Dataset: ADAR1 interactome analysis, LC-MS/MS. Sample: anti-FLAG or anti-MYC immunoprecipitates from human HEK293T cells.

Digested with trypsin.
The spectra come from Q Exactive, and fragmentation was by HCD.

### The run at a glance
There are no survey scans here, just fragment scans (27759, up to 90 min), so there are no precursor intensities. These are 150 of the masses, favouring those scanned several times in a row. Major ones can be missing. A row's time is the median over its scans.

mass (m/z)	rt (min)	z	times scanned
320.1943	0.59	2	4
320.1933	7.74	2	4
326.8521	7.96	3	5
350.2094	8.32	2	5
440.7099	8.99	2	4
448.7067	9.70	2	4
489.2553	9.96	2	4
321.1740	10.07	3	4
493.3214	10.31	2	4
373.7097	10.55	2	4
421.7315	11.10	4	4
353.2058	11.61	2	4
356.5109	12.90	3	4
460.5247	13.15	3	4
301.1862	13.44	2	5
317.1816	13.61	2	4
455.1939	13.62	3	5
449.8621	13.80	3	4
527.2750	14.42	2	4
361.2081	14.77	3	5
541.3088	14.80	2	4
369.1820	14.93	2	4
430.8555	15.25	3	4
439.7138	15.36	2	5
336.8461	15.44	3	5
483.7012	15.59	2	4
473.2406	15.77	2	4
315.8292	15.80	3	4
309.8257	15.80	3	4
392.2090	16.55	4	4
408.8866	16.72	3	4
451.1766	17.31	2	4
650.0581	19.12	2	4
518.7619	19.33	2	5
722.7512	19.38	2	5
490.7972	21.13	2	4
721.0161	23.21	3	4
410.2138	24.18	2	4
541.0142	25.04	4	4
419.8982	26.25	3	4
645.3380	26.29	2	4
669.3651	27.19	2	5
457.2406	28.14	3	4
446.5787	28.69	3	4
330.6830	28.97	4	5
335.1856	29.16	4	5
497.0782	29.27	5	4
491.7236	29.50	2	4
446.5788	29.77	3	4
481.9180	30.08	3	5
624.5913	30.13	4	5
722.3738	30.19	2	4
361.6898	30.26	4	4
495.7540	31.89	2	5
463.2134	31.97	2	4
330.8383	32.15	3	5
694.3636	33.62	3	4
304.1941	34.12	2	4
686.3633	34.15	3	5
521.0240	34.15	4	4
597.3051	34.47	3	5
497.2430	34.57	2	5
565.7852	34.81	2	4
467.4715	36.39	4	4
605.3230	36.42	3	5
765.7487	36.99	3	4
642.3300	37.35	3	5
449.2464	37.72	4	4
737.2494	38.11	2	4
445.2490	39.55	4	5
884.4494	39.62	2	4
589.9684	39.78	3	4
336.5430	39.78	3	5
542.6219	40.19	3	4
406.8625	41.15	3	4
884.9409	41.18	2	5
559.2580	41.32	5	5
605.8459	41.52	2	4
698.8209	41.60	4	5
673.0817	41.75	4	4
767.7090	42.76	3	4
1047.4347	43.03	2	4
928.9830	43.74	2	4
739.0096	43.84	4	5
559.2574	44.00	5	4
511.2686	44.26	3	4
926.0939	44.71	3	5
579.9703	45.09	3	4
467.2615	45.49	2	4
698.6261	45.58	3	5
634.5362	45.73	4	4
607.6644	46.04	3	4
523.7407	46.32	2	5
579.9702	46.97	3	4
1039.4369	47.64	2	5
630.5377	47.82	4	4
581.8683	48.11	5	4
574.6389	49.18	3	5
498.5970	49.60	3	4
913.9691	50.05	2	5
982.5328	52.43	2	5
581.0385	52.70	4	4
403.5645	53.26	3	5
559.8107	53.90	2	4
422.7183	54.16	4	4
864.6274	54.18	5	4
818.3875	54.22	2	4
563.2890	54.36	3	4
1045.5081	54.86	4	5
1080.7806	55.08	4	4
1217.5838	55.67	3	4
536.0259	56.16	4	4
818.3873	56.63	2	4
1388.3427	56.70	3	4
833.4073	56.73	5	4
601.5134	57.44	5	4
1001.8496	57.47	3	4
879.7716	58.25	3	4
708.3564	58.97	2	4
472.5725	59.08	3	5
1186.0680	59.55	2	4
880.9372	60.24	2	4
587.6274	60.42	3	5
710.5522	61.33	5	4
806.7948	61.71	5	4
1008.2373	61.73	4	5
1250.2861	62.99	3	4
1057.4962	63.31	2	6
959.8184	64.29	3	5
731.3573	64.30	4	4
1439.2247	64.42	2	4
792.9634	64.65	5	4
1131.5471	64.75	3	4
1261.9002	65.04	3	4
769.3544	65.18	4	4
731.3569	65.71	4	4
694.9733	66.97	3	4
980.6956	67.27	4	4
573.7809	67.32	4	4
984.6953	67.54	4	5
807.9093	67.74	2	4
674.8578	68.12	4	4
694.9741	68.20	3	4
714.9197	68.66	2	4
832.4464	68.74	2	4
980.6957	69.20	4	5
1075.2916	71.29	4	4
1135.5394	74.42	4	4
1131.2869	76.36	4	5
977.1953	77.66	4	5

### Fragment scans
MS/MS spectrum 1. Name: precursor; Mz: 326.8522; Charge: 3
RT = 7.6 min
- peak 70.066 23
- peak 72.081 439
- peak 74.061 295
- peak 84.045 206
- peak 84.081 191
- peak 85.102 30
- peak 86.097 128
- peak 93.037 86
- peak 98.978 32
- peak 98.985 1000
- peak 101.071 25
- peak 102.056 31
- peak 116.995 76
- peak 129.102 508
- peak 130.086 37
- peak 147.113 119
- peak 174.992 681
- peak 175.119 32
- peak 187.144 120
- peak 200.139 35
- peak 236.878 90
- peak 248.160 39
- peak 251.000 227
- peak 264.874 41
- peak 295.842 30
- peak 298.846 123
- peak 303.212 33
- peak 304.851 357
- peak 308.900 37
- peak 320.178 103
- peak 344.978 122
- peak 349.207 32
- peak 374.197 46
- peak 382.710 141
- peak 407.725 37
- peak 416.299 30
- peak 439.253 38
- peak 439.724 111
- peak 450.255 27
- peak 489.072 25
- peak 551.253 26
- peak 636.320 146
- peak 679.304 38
Call: TLKGETTTK
Est. probability: 0.99
Protein: Immunoglobulin G-binding protein G (spg, P06654, Streptococcus sp.), a common contaminant
Peak assignments:
* 147.113 = y1
* 74.061 = y1(2+)
* 248.160 = y2
* 349.207 = y3
* 450.255 = y4
* 636.320 = y6
* 382.710 = y7(2+)
* 439.253 = y8(2+)
* 129.102 = y1-H2O
* 130.086 = y1-NH3
* 374.197 = y7-NH3(2+)
* 187.144 = a2
* 84.045 = imm(E-H2O)
* 84.081 = imm(K-NH3)
* 86.097 = imm(L/I)
* 102.056 = imm(E)

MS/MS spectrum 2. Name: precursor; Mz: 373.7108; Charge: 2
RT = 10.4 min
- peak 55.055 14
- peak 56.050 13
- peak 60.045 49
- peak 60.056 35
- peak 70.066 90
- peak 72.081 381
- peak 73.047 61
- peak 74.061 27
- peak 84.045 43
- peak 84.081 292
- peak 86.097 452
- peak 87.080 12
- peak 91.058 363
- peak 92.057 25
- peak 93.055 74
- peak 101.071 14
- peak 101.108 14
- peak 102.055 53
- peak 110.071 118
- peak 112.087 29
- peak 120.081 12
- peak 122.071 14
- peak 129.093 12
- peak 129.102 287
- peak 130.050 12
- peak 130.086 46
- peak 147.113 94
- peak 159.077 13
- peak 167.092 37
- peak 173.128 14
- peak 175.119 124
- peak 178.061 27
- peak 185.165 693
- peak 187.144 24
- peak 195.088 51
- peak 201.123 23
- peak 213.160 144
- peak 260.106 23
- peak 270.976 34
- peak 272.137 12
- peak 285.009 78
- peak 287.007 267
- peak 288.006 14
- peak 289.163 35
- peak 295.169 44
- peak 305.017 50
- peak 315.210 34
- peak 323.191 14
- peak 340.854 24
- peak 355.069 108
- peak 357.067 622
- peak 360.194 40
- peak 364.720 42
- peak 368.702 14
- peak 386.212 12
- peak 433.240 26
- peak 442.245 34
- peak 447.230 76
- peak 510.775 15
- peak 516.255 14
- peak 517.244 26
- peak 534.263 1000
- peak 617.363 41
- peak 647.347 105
Call: VISSANR
Est. probability: 0.99
Protein: Large ribosomal subunit protein uL2 (RPL8, P62917)
Peak assignments:
* 175.119 = y1
* 289.163 = y2
* 447.230 = y4
* 534.263 = y5
* 647.347 = y6
* 213.160 = b2
* 272.137 = y2-NH3
* 516.255 = y5-H2O
* 185.165 = a2
* 159.077 = int(SA)
* 173.128 = int(IS-CO)
* 201.123 = int(IS)
* 60.045 = imm(S)
* 72.081 = imm(V)
* 86.097 = imm(L/I)
* 112.087 = imm(R-NH3)

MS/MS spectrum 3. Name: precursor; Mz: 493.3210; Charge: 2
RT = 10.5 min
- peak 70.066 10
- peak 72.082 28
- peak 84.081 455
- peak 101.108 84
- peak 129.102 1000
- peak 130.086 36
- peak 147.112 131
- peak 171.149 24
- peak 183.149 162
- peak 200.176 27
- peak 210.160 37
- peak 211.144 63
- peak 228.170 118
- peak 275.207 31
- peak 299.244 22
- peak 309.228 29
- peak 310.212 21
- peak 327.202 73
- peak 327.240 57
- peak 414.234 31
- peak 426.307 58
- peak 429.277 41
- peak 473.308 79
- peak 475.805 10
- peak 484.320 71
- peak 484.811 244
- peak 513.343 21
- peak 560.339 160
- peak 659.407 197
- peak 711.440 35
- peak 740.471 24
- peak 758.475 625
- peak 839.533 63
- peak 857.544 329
Call: KVVVSPTKK
Est. probability: 0.90
Protein: Nucleolin (NCL, P19338)
Peak assignments:
* 147.112 = y1
* 275.207 = y2
* 473.308 = y4
* 560.339 = y5
* 659.407 = y6
* 758.475 = y7
* 857.544 = y8
* 429.277 = y8(2+)
* 228.170 = b2
* 327.240 = b3
* 426.307 = b4
* 513.343 = b5
* 711.440 = b7
* 839.533 = b8
* 129.102 = y1-H2O
* 130.086 = y1-NH3
* 740.471 = y7-H2O
* 210.160 = b2-H2O
* 211.144 = b2-NH3
* 309.228 = b3-H2O
* 310.212 = b3-NH3
* 101.108 = a1
* 200.176 = a2
* 299.244 = a3
* 484.320 = p-H2O(2+)
* 484.811 = p-NH3(2+)
* 327.202 = int(PTK)
* 414.234 = int(SPTK)
* 70.066 = imm(P)
* 72.082 = imm(V)
* 84.081 = imm(K-NH3)

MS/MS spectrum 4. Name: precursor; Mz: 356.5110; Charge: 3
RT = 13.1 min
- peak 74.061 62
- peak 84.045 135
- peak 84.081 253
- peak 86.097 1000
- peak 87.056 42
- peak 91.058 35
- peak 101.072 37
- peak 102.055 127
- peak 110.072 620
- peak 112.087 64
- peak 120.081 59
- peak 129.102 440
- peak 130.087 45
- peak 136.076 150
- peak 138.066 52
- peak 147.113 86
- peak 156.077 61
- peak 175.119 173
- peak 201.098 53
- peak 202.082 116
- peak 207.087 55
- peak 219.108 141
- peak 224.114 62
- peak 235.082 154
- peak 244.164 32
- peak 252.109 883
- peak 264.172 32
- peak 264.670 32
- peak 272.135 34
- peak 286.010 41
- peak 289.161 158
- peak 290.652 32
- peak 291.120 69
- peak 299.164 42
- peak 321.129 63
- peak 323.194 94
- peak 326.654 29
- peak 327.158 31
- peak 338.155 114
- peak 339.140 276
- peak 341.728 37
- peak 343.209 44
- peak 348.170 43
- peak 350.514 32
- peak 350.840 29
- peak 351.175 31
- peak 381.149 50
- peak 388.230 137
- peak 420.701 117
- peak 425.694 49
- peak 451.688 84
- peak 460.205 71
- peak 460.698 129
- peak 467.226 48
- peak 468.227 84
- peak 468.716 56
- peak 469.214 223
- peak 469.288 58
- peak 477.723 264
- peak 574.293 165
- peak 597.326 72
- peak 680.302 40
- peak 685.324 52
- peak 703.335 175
Call: INHEGEVNR
Est. probability: 0.99
Protein: Histone-binding protein RBBP4 (RBBP4, Q09028) (or a close relative)
Peak assignments:
* 175.119 = y1
* 289.161 = y2
* 388.230 = y3
* 574.293 = y5
* 703.335 = y6
* 420.701 = y7(2+)
* 477.723 = y8(2+)
* 680.302 = b6
* 272.135 = y2-NH3
* 685.324 = y6-H2O
* 468.716 = y8-H2O(2+)
* 469.214 = y8-NH3(2+)
* 348.170 = b3-NH3
* 350.840 = p-NH3(3+)
* 224.114 = int(NH-CO)
* 252.109 = int(NH)
* 381.149 = int(NHE)
* 84.045 = imm(E-H2O)
* 86.097 = imm(L/I)
* 87.056 = imm(N)
* 102.055 = imm(E)
* 110.072 = imm(H)
* 112.087 = imm(R-NH3)
* 351.175 = p-NH3(3+) M+1

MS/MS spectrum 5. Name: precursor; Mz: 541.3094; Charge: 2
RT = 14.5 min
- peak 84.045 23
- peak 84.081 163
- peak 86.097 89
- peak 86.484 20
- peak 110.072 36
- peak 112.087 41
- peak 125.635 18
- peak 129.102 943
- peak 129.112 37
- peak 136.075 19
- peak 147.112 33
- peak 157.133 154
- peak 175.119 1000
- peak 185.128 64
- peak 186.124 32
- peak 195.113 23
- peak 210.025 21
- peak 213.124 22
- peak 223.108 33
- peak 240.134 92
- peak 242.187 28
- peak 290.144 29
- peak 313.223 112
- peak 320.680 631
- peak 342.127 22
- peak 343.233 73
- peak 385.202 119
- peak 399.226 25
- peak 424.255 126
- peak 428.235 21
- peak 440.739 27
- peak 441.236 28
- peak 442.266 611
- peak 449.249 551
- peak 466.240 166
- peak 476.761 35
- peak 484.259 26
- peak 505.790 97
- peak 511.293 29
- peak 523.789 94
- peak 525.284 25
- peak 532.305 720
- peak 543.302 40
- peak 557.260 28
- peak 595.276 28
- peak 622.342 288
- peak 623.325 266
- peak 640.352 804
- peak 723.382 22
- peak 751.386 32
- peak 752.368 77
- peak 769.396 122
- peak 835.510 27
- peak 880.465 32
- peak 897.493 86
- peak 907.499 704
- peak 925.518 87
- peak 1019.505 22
Call: ALKEPPRDR
Est. probability: 0.99
Protein: Large ribosomal subunit protein uL11 (RPL12, P30050)
Peak assignments:
* 175.119 = y1
* 290.144 = y2
* 543.302 = y4
* 640.352 = y5
* 320.680 = y5(2+)
* 769.396 = y6
* 385.202 = y6(2+)
* 897.493 = y7
* 449.249 = y7(2+)
* 505.790 = y8(2+)
* 185.128 = b2
* 313.223 = b3
* 442.266 = b4
* 907.499 = b8
* 428.235 = y3-H2O
* 525.284 = y4-H2O
* 622.342 = y5-H2O
* 623.325 = y5-NH3
* 751.386 = y6-H2O
* 752.368 = y6-NH3
* 880.465 = y7-NH3
* 440.739 = y7-NH3(2+)
* 424.255 = b4-H2O
* 213.124 = b4-NH3(2+)
* 157.133 = a2
* 532.305 = p-H2O(2+)
* 195.113 = int(PP)
* 242.187 = int(LK)
* 466.240 = int(PPRD)
* 84.045 = imm(E-H2O)
* 84.081 = imm(K-NH3)
* 86.097 = imm(L/I)
* 112.087 = imm(R-NH3)
* 129.112 = imm(R)
* 441.236 = y7-NH3(2+) M+1

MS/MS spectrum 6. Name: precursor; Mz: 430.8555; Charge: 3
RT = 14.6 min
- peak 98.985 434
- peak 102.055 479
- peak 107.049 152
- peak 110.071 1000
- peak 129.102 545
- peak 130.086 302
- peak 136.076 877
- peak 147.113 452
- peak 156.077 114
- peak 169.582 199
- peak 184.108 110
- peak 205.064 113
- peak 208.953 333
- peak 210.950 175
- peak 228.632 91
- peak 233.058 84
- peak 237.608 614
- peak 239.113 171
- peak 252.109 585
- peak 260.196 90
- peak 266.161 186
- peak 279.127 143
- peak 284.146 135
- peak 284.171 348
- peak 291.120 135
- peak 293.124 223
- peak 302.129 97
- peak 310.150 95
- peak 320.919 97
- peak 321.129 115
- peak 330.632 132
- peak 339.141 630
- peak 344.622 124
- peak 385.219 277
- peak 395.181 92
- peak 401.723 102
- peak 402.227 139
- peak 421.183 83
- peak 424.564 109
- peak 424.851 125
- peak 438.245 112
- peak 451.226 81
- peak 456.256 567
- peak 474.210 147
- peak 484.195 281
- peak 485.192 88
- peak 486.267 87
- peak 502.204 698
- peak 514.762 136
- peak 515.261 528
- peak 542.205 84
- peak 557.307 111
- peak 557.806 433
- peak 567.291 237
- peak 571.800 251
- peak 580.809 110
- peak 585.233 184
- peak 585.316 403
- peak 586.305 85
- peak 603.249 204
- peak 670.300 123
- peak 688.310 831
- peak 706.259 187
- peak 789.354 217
Call: HNSYTCEATHK
Est. probability: 0.99
Peak assignments:
* 147.113 = y1
* 284.171 = y2
* 385.219 = y3
* 456.256 = y4
* 228.632 = y4(2+)
* 688.310 = y6
* 789.354 = y7
* 395.181 = y7(2+)
* 252.109 = b2
* 339.141 = b3
* 502.204 = b4
* 603.249 = b5
* 302.129 = b5(2+)
* 706.259 = b6
* 129.102 = y1-H2O
* 130.086 = y1-NH3
* 266.161 = y2-H2O
* 184.108 = y3-H2O(2+)
* 438.245 = y4-H2O
* 567.291 = y5-H2O
* 284.146 = y5-H2O(2+)
* 670.300 = y6-H2O
* 321.129 = b3-H2O
* 484.195 = b4-H2O
* 293.124 = b5-H2O(2+)
* 474.210 = a4
* 424.851 = p-H2O(3+)
* 205.064 = int(TC)
* 233.058 = int(CE)
* 239.113 = int(TH)
* 310.150 = int(ATH)
* 102.055 = imm(E)
* 110.071 = imm(H)
* 136.076 = imm(Y)

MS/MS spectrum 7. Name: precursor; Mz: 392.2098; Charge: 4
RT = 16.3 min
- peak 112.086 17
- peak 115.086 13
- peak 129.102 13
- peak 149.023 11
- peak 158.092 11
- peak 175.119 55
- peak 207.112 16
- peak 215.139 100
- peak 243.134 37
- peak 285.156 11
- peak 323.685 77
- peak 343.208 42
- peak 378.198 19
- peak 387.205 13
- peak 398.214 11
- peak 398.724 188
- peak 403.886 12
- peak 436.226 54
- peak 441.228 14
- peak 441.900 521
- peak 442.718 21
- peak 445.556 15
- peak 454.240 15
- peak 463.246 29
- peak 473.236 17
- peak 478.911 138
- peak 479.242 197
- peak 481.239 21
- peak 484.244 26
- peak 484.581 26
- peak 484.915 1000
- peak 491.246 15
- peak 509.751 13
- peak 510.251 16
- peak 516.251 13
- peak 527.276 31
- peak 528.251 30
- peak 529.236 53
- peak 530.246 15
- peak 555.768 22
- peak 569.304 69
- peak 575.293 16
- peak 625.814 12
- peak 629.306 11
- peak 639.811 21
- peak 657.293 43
Call: LENRQEARPEPAR
Est. probability: 0.99
Protein: Double-stranded RNA-specific adenosine deaminase (ADAR, P55265)
Peak assignments:
* 175.119 = y1
* 343.208 = y3
* 569.304 = y5
* 285.156 = y5(2+)
* 398.724 = y7(2+)
* 463.246 = y8(2+)
* 527.276 = y9(2+)
* 403.886 = y10(3+)
* 441.900 = y11(3+)
* 484.915 = y12(3+)
* 243.134 = b2
* 158.092 = y1-NH3
* 454.240 = y4-H2O
* 215.139 = a2
* 528.251 = int(ENRQ)
* 112.086 = imm(R-NH3)

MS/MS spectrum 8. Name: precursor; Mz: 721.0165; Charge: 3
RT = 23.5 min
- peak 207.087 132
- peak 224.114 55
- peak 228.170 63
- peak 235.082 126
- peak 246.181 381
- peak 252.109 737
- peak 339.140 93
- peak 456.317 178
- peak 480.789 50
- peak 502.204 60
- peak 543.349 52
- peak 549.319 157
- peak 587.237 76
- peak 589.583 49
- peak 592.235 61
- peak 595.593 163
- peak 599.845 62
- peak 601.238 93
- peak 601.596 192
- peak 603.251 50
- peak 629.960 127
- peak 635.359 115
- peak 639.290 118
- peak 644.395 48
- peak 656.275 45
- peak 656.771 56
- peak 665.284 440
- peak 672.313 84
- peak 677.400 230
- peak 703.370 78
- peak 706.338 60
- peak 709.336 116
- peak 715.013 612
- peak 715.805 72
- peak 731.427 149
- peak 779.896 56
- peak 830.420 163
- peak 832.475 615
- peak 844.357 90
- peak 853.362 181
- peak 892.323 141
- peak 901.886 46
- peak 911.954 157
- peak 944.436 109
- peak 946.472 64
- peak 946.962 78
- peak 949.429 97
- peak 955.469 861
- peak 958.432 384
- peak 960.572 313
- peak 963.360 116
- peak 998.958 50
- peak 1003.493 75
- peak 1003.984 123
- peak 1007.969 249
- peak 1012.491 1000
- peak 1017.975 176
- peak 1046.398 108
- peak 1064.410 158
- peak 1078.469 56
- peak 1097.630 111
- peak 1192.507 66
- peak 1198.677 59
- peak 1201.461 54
Relative to scan 6, this peptide measures about 870.48 Da heavier. Recurring here: that scan's b2, b3, b4 and b5. Moved by the same mass, divided by the ion's charge: that scan's y7(2+) to 830.420 (y15(2+) here).
Call: HNSYTC[+57.0215]EATHKTSTSPIVK
Est. probability: 0.99
Peak assignments:
* 246.181 = y2
* 456.317 = y4
* 543.349 = y5
* 644.395 = y6
* 731.427 = y7
* 832.475 = y8
* 960.572 = y9
* 480.789 = y9(2+)
* 1097.630 = y10
* 549.319 = y10(2+)
* 1198.677 = y11
* 599.845 = y11(2+)
* 635.359 = y12(2+)
* 779.896 = y14(2+)
* 830.420 = y15(2+)
* 911.954 = y16(2+)
* 955.469 = y17(2+)
* 1012.491 = y18(2+)
* 252.109 = b2
* 339.140 = b3
* 502.204 = b4
* 603.251 = b5
* 892.323 = b7
* 963.360 = b8
* 1064.410 = b9
* 1201.461 = b10
* 601.238 = b10(2+)
* 665.284 = b11(2+)
* 715.805 = b12(2+)
* 853.362 = b15(2+)
* 901.886 = b16(2+)
* 958.432 = b17(2+)
* 1007.969 = b18(2+)
* 228.170 = y2-H2O
* 946.962 = y17-NH3(2+)
* 1003.493 = y18-H2O(2+)
* 1003.984 = y18-NH3(2+)
* 235.082 = b2-NH3
* 1046.398 = b9-H2O
* 592.235 = b10-H2O(2+)
* 656.275 = b11-H2O(2+)
* 656.771 = b11-NH3(2+)
* 844.357 = b15-H2O(2+)
* 949.429 = b17-H2O(2+)
* 998.958 = b18-H2O(2+)
* 224.114 = a2
* 715.013 = p-H2O(3+)

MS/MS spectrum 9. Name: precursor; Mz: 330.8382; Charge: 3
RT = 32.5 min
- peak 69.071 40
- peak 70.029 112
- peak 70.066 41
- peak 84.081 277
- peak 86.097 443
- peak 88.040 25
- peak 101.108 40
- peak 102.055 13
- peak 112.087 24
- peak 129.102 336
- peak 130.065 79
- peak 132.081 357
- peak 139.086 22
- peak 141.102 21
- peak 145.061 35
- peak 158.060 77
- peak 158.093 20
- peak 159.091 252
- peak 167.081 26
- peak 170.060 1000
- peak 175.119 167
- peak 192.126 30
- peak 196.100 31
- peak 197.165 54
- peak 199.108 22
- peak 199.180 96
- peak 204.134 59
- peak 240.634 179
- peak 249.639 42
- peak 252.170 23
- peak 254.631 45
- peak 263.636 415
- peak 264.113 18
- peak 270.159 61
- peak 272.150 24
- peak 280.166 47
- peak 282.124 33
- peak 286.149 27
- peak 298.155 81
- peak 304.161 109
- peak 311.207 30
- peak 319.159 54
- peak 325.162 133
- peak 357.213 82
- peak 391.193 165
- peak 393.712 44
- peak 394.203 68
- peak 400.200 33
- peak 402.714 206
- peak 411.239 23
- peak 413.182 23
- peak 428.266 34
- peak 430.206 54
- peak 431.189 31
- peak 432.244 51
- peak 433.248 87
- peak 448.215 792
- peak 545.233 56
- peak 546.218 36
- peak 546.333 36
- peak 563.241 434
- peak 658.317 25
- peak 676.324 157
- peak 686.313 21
Call: WKIDGSER
Est. probability: 0.99
Peak assignments:
* 175.119 = y1
* 304.161 = y2
* 391.193 = y3
* 196.100 = y3(2+)
* 448.215 = y4
* 563.241 = y5
* 282.124 = y5(2+)
* 676.324 = y6
* 402.714 = y7(2+)
* 158.093 = b2(2+)
* 428.266 = b3
* 272.150 = b4(2+)
* 286.149 = y2-H2O
* 430.206 = y4-H2O
* 431.189 = y4-NH3
* 545.233 = y5-H2O
* 546.218 = y5-NH3
* 658.317 = y6-H2O
* 393.712 = y7-H2O(2+)
* 394.203 = y7-NH3(2+)
* 298.155 = b2-NH3
* 411.239 = b3-NH3
* 263.636 = b4-NH3(2+)
* 325.162 = p-NH3(3+)
* 145.061 = int(GS)
* 357.213 = int(KID)
* 84.081 = imm(K-NH3)
* 86.097 = imm(L/I)
* 88.040 = imm(D)
* 101.108 = imm(K)
* 102.055 = imm(E)
* 112.087 = imm(R-NH3)
* 159.091 = imm(W)

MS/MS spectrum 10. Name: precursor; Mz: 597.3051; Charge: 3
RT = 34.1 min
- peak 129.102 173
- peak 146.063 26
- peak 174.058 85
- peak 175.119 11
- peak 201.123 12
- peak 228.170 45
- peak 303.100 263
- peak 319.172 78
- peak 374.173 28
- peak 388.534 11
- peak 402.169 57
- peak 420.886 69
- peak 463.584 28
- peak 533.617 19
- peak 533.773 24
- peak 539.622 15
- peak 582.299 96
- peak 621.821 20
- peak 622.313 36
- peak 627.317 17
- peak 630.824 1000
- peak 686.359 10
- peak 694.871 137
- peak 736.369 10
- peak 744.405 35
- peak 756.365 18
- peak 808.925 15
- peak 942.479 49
Call: [+42.0106]-MEVKPPPGRPQPDSGR
Est. probability: 0.99
Protein: Heterogeneous nuclear ribonucleoprotein A3 (HNRNPA3, P51991)
Peak assignments:
* 175.119 = y1
* 319.172 = y3
* 756.365 = y7
* 533.773 = y10(2+)
* 582.299 = y11(2+)
* 630.824 = y12(2+)
* 694.871 = y13(2+)
* 463.584 = y13(3+)
* 744.405 = y14(2+)
* 808.925 = y15(2+)
* 539.622 = y15(3+)
* 174.058 = b1
* 303.100 = b2
* 402.169 = b3
* 627.317 = b5
* 736.369 = b13(2+)
* 622.313 = y12-NH3(2+)
* 686.359 = y13-NH3(2+)
* 621.821 = b11-NH3(2+)
* 146.063 = a1
* 374.173 = a3
* 228.170 = int(VK)

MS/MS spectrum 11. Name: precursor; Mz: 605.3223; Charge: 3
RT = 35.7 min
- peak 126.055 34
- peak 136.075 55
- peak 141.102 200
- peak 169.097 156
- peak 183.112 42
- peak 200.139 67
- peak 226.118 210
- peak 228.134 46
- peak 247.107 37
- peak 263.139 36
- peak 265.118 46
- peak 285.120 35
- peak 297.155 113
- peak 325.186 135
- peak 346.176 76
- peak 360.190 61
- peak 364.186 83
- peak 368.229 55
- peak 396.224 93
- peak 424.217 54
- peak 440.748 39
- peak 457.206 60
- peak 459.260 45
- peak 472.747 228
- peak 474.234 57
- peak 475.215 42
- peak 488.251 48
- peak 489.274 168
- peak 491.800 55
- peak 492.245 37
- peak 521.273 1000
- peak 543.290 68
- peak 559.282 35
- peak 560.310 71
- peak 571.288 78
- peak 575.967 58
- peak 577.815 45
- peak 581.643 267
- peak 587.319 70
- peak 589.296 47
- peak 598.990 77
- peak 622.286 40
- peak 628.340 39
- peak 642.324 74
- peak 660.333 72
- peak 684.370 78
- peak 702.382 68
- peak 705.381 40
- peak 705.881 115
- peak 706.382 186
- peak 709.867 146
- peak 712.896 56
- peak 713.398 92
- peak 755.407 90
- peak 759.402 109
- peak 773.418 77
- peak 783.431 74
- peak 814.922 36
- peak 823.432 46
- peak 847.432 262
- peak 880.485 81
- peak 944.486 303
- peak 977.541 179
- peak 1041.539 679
Call: APQVYTIPPPKEQM[+15.9949]AK
Est. probability: 0.99
Peak assignments:
* 622.286 = y5
* 847.432 = y7
* 424.217 = y7(2+)
* 944.486 = y8
* 472.747 = y8(2+)
* 1041.539 = y9
* 521.273 = y9(2+)
* 577.815 = y10(2+)
* 628.340 = y11(2+)
* 709.867 = y12(2+)
* 759.402 = y13(2+)
* 823.432 = y14(2+)
* 581.643 = y15(3+)
* 169.097 = b2
* 297.155 = b3
* 396.224 = b4
* 559.282 = b5
* 660.333 = b6
* 773.418 = b7
* 200.139 = y2-H2O
* 783.431 = y7-CH4SO
* 880.485 = y8-CH4SO
* 440.748 = y8-CH4SO(2+)
* 977.541 = y9-CH4SO
* 489.274 = y9-CH4SO(2+)
* 814.922 = y14-NH3(2+)
* 642.324 = b6-H2O
* 755.407 = b7-H2O
* 141.102 = a2
* 368.229 = a4
* 226.118 = int(PQ)
* 228.134 = int(QV)
* 247.107 = int(YT-H2O)
* 263.139 = int(VY)
* 265.118 = int(YT)
* 325.186 = int(PQV)
* 346.176 = int(VYT-H2O)
* 364.186 = int(VYT)
* 488.251 = int(PQVY)
* 492.245 = int(QVYT)
* 589.296 = int(PQVYT)
* 702.382 = int(PQVYTI)
* 136.075 = imm(Y)

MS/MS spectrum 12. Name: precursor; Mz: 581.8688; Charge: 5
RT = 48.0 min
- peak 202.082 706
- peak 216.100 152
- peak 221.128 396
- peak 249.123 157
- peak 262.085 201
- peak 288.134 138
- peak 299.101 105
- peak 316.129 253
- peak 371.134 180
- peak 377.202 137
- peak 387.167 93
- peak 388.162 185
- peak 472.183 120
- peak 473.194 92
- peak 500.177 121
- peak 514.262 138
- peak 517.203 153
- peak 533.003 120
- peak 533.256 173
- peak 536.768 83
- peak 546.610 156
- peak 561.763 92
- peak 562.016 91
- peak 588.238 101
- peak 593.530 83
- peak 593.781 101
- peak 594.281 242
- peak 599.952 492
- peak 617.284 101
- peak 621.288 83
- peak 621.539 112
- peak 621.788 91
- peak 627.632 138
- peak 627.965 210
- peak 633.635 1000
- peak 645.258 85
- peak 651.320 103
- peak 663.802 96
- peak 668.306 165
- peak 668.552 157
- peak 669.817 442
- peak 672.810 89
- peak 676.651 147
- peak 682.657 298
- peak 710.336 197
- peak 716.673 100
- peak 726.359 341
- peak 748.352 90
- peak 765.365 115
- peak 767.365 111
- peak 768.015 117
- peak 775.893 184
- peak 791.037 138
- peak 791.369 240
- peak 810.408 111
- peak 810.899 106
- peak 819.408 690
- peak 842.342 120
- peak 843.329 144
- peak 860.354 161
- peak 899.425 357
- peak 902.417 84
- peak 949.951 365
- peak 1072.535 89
Call: SNWEAGNTFTC[+57.0215]SVLHEGLHNHHTEK
Est. probability: 0.99
Peak assignments:
* 377.202 = y3
* 514.262 = y4
* 651.320 = y5
* 765.365 = y6
* 902.417 = y7
* 1072.535 = y9
* 536.768 = y9(2+)
* 669.817 = y11(2+)
* 726.359 = y12(2+)
* 775.893 = y13(2+)
* 819.408 = y14(2+)
* 546.610 = y14(3+)
* 899.425 = y15(2+)
* 599.952 = y15(3+)
* 949.951 = y16(2+)
* 633.635 = y16(3+)
* 682.657 = y17(3+)
* 202.082 = b2
* 388.162 = b3
* 517.203 = b4
* 588.238 = b5
* 645.258 = b6
* 860.354 = b8
* 249.123 = y4-NH3(2+)
* 810.408 = y14-H2O(2+)
* 810.899 = y14-NH3(2+)
* 371.134 = b3-NH3
* 500.177 = b4-NH3
* 842.342 = b8-H2O
* 843.329 = b8-NH3
* 262.085 = int(TC[+57.0215])
* 288.134 = int(WE-CO)
* 316.129 = int(WE)
* 387.167 = int(WEA)

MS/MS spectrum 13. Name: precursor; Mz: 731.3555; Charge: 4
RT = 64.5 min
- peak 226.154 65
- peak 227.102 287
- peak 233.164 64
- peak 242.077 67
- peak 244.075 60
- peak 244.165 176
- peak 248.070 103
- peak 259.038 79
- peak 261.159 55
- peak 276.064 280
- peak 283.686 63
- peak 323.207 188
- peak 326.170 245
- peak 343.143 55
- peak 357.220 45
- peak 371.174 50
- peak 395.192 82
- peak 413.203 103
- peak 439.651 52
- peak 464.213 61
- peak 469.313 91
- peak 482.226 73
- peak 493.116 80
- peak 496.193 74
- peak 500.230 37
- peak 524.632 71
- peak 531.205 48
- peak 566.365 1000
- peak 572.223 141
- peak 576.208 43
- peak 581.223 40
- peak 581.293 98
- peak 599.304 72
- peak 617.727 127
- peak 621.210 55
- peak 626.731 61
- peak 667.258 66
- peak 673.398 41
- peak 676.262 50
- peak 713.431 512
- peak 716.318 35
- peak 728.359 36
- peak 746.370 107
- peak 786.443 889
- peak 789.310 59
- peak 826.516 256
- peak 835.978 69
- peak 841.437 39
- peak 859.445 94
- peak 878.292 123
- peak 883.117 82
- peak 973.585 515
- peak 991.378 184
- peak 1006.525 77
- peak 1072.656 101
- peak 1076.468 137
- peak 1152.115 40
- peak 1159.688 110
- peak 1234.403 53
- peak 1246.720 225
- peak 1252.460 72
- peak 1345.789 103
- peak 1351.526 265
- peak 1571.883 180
Call: DC[+57.0215]GC[+57.0215]KPC[+57.0215]IC[+57.0215]TVPEVSSVFIFPPKPK
Est. probability: 0.99
Peak assignments:
* 244.165 = y2
* 469.313 = y4
* 566.365 = y5
* 283.686 = y5(2+)
* 713.431 = y6
* 357.220 = y6(2+)
* 826.516 = y7
* 973.585 = y8
* 1072.656 = y9
* 1159.688 = y10
* 1246.720 = y11
* 1345.789 = y12
* 673.398 = y12(2+)
* 1571.883 = y14
* 786.443 = y14(2+)
* 524.632 = y14(3+)
* 835.978 = y15(2+)
* 883.117 = y23(3+)
* 276.064 = b2
* 493.116 = b4
* 621.210 = b5
* 878.292 = b7
* 439.651 = b7(2+)
* 991.378 = b8
* 496.193 = b8(2+)
* 576.208 = b9(2+)
* 1252.460 = b10
* 626.731 = b10(2+)
* 1351.526 = b11
* 676.262 = b11(2+)
* 789.310 = b13(2+)
* 226.154 = y2-H2O
* 617.727 = b10-H2O(2+)
* 667.258 = b11-H2O(2+)
* 248.070 = a2
* 227.102 = int(PE)
* 233.164 = int(FI-CO)
* 261.159 = int(FI)
* 323.207 = int(PPK)
* 326.170 = int(VPE)
* 371.174 = int(PC[+57.0215]I)
* 413.203 = int(PEVS)
* 531.205 = int(PC[+57.0215]IC[+57.0215])
* 599.304 = int(PEVSSV)

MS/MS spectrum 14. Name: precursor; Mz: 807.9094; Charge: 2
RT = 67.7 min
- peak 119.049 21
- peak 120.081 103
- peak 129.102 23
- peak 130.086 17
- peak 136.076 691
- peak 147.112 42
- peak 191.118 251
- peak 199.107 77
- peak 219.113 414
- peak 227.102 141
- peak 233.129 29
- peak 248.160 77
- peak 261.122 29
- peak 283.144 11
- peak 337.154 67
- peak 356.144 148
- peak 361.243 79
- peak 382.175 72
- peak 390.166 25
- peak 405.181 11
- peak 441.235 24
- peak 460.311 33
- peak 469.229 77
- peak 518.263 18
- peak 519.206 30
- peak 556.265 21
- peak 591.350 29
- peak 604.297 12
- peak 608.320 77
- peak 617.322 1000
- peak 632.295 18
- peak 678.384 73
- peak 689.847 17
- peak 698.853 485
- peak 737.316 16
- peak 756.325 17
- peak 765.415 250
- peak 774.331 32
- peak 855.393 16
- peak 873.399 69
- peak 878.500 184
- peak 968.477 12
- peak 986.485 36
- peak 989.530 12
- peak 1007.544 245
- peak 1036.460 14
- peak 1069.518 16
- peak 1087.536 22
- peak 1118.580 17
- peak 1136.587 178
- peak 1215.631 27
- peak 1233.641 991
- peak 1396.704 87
Call: AFYPEEISSMVLTK
Est. probability: 0.99
Protein: Heat shock 70 kDa protein 1A (HSPA1A, P0DMV8) (or a close relative)
Peak assignments:
* 147.112 = y1
* 248.160 = y2
* 361.243 = y3
* 460.311 = y4
* 591.350 = y5
* 678.384 = y6
* 765.415 = y7
* 878.500 = y8
* 1007.544 = y9
* 1136.587 = y10
* 1233.641 = y11
* 617.322 = y11(2+)
* 1396.704 = y12
* 698.853 = y12(2+)
* 219.113 = b2
* 382.175 = b3
* 737.316 = b6
* 129.102 = y1-H2O
* 130.086 = y1-NH3
* 989.530 = y9-H2O
* 1118.580 = y10-H2O
* 1215.631 = y11-H2O
* 608.320 = y11-H2O(2+)
* 689.847 = y12-H2O(2+)
* 191.118 = a2
* 199.107 = int(PE-CO)
* 227.102 = int(PE)
* 233.129 = int(YP-CO)
* 261.122 = int(YP)
* 356.144 = int(PEE)
* 390.166 = int(YPE)
* 405.181 = int(SSMV)
* 469.229 = int(PEEI)
* 519.206 = int(YPEE)
* 556.265 = int(PEEIS)
* 120.081 = imm(F)
* 136.076 = imm(Y)

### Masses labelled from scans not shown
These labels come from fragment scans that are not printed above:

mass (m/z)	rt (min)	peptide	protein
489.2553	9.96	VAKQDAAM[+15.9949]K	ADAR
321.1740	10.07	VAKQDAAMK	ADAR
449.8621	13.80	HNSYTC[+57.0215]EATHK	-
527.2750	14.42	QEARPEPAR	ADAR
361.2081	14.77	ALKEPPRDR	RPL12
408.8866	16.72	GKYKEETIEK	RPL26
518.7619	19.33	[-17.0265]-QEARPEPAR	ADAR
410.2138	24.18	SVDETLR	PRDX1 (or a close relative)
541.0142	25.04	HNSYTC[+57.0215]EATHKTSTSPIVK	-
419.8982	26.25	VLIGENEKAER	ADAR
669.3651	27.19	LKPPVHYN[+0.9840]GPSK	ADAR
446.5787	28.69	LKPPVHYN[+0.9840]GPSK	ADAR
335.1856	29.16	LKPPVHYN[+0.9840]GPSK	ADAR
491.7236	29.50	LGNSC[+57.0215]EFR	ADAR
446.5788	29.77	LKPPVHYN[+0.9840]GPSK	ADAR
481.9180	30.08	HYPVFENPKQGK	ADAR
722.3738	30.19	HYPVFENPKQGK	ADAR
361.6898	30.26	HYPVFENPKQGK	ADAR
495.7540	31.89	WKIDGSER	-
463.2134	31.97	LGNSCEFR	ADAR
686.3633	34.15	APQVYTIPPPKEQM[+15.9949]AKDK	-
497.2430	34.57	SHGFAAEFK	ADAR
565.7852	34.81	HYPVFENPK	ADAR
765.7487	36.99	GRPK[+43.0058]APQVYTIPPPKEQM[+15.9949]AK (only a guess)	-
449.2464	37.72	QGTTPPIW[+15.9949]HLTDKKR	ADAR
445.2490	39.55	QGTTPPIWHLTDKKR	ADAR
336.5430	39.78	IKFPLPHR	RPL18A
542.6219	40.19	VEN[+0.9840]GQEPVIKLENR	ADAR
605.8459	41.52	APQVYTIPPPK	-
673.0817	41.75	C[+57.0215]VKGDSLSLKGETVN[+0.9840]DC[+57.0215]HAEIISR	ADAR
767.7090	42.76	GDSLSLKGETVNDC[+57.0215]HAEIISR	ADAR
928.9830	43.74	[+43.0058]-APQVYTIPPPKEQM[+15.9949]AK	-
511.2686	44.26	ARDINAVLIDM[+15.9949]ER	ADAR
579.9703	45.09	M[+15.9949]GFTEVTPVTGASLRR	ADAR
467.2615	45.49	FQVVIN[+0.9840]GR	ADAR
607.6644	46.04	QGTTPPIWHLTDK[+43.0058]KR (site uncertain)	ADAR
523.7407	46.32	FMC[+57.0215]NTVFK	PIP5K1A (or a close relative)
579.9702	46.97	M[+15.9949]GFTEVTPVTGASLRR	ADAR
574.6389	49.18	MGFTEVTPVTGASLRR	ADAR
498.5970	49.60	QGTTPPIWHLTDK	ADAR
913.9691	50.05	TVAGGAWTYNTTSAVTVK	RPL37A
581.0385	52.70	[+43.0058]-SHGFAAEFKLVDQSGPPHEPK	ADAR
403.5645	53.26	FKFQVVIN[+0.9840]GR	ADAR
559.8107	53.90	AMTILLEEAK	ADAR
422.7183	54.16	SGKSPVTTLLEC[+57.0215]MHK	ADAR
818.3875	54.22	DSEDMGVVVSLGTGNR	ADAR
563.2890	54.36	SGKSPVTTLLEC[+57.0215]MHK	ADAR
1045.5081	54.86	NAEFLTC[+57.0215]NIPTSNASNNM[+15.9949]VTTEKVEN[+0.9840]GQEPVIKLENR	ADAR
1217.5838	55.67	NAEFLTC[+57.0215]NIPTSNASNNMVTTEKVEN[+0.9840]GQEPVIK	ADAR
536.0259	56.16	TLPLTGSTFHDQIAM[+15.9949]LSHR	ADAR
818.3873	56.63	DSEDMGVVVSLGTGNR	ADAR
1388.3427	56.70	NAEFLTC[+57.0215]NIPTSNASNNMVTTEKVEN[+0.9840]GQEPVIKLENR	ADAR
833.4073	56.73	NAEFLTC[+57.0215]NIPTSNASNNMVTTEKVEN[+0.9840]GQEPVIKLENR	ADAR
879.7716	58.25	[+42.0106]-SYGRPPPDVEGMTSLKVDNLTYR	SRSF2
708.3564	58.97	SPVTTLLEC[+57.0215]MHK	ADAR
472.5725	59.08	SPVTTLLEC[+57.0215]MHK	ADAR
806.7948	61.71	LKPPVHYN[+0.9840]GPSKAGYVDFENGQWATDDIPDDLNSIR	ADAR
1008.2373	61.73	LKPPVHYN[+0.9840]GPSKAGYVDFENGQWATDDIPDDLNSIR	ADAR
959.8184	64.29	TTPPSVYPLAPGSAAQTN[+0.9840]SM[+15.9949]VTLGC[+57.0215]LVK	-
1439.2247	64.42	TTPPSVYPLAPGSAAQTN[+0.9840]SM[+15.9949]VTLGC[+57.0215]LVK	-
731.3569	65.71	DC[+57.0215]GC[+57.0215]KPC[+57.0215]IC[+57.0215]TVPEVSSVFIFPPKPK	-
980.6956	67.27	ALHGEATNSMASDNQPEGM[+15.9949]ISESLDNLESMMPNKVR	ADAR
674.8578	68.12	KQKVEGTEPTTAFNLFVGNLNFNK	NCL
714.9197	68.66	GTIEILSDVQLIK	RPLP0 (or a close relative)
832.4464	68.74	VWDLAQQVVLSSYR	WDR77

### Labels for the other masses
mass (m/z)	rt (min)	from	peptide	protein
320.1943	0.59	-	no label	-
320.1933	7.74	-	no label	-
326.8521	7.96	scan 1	TLKGETTTK	spg of Streptococcus sp., a contaminant
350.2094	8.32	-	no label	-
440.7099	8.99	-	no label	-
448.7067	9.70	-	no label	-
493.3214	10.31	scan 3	KVVVSPTKK	NCL
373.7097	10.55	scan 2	VISSANR	RPL8
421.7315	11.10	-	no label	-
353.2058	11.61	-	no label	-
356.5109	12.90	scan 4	INHEGEVNR	RBBP4 (or a close relative)
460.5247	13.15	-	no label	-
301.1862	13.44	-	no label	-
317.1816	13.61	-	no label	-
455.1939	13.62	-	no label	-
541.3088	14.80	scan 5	ALKEPPRDR	RPL12
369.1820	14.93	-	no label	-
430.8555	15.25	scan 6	HNSYTCEATHK	-
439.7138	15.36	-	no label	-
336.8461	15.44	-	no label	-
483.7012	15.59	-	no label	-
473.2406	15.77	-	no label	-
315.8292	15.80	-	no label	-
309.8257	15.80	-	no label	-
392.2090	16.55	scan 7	LENRQEARPEPAR	ADAR
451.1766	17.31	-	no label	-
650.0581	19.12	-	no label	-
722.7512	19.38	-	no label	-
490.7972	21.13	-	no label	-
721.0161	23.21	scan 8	HNSYTC[+57.0215]EATHKTSTSPIVK	-
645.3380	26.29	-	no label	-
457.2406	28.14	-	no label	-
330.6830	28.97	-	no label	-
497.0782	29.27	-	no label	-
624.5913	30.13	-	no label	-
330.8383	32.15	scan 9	WKIDGSER	-
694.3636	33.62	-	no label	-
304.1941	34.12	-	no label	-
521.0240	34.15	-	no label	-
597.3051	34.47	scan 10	[+42.0106]-MEVKPPPGRPQPDSGR	HNRNPA3
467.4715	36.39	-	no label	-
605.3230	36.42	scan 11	APQVYTIPPPKEQM[+15.9949]AK	-
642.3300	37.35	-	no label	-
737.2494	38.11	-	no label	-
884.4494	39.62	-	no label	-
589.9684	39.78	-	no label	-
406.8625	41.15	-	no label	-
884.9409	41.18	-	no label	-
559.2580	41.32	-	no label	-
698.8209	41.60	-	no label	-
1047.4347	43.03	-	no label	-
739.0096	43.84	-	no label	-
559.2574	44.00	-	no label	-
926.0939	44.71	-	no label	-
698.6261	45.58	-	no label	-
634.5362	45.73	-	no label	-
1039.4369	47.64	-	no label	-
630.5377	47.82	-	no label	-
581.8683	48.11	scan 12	SNWEAGNTFTC[+57.0215]SVLHEGLHNHHTEK	-
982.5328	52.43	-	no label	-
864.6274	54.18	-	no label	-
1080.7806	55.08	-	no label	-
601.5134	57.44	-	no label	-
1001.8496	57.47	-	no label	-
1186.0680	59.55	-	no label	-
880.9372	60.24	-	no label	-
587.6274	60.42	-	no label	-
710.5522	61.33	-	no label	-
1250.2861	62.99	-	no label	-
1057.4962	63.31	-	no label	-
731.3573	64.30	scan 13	DC[+57.0215]GC[+57.0215]KPC[+57.0215]IC[+57.0215]TVPEVSSVFIFPPKPK	-
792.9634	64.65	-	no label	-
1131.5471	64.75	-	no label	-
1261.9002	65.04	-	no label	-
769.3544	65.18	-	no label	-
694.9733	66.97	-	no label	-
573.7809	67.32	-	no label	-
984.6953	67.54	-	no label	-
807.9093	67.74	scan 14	AFYPEEISSMVLTK	HSPA1A (or a close relative)
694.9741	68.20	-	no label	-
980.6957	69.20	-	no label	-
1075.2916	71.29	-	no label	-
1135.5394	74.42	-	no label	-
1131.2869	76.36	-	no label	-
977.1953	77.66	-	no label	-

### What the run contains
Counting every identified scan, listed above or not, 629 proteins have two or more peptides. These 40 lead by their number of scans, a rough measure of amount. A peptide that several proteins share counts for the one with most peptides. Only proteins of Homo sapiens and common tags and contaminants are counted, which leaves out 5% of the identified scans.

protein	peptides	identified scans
Double-stranded RNA-specific adenosine deaminase (ADAR, P55265)	295	2058
Nucleolin (NCL, P19338)	86	206
Heat shock 70 kDa protein 1A (HSPA1A, P0DMV8)	71	203
Kinesin-like protein KIF11 (KIF11, P52732)	89	157
Heat shock cognate 71 kDa protein (HSPA8, P11142)	47	134
Large ribosomal subunit protein uL4 (RPL4, P36578)	60	120
Large ribosomal subunit protein uL3 (RPL3, P39023)	49	104
Heterogeneous nuclear ribonucleoprotein M (HNRNPM, P52272)	63	100
Tubulin beta chain (TUBB, P07437)	38	98
Interleukin enhancer-binding factor 3 (ILF3, Q12906)	44	97
Small ribosomal subunit protein eS1 (RPS3A, P61247)	46	92
Endoplasmic reticulum chaperone BiP (HSPA5, P11021)	47	89
Large ribosomal subunit protein uL10 (RPLP0, P05388)	28	83
Stress-70 protein, mitochondrial (HSPA9, P38646)	41	82
Large ribosomal subunit protein eL8 (RPL7A, P62424)	34	81
Small ribosomal subunit protein eS4, X isoform (RPS4X, P62701)	38	80
Tubulin alpha-1B chain (TUBA1B, P68363) (or a close relative)	39	79
Protein arginine N-methyltransferase 5 (PRMT5, O14744)	33	78
Large ribosomal subunit protein uL2 (RPL8, P62917)	33	77
Large ribosomal subunit protein eL6 (RPL6, Q02878)	33	75
Large ribosomal subunit protein eL20 (RPL18A, Q02543)	29	72
Large ribosomal subunit protein uL16 (RPL10, P27635)	25	69
Large ribosomal subunit protein uL5 (RPL11, P62913)	24	68
Keratin, type II cytoskeletal 1 (KRT1, P04264), a common contaminant	43	67
Heat shock protein 105 kDa (HSPH1, Q92598)	47	66
Polyadenylate-binding protein 1 (PABPC1, P11940)	43	65
Insulin-like growth factor 2 mRNA-binding protein 1 (IGF2BP1, Q9NZI8)	40	65
Small ribosomal subunit protein uS3 (RPS3, P23396)	35	64
Large ribosomal subunit protein eL28 (RPL28, P46779)	24	63
Poly [ADP-ribose] polymerase 1 (PARP1, P09874)	47	61
Large ribosomal subunit protein eL21 (RPL21, P46778)	28	61
Nucleolar RNA helicase 2 (DDX21, Q9NR30)	44	60
Nucleophosmin (NPM1, P06748)	23	60
Large ribosomal subunit protein eL30 (RPL30, P62888)	15	60
Large ribosomal subunit protein uL30 (RPL7, P18124)	31	58
Small ribosomal subunit protein eS8 (RPS8, P62241)	29	57
Large ribosomal subunit protein uL11 (RPL12, P30050)	18	56
Small ribosomal subunit protein eS7 (RPS7, P62081)	32	55
Elongation factor 1-alpha 1 (EEF1A1, P68104) (or a close relative)	25	54
Large ribosomal subunit protein eL13 (RPL13, P26373)	25	54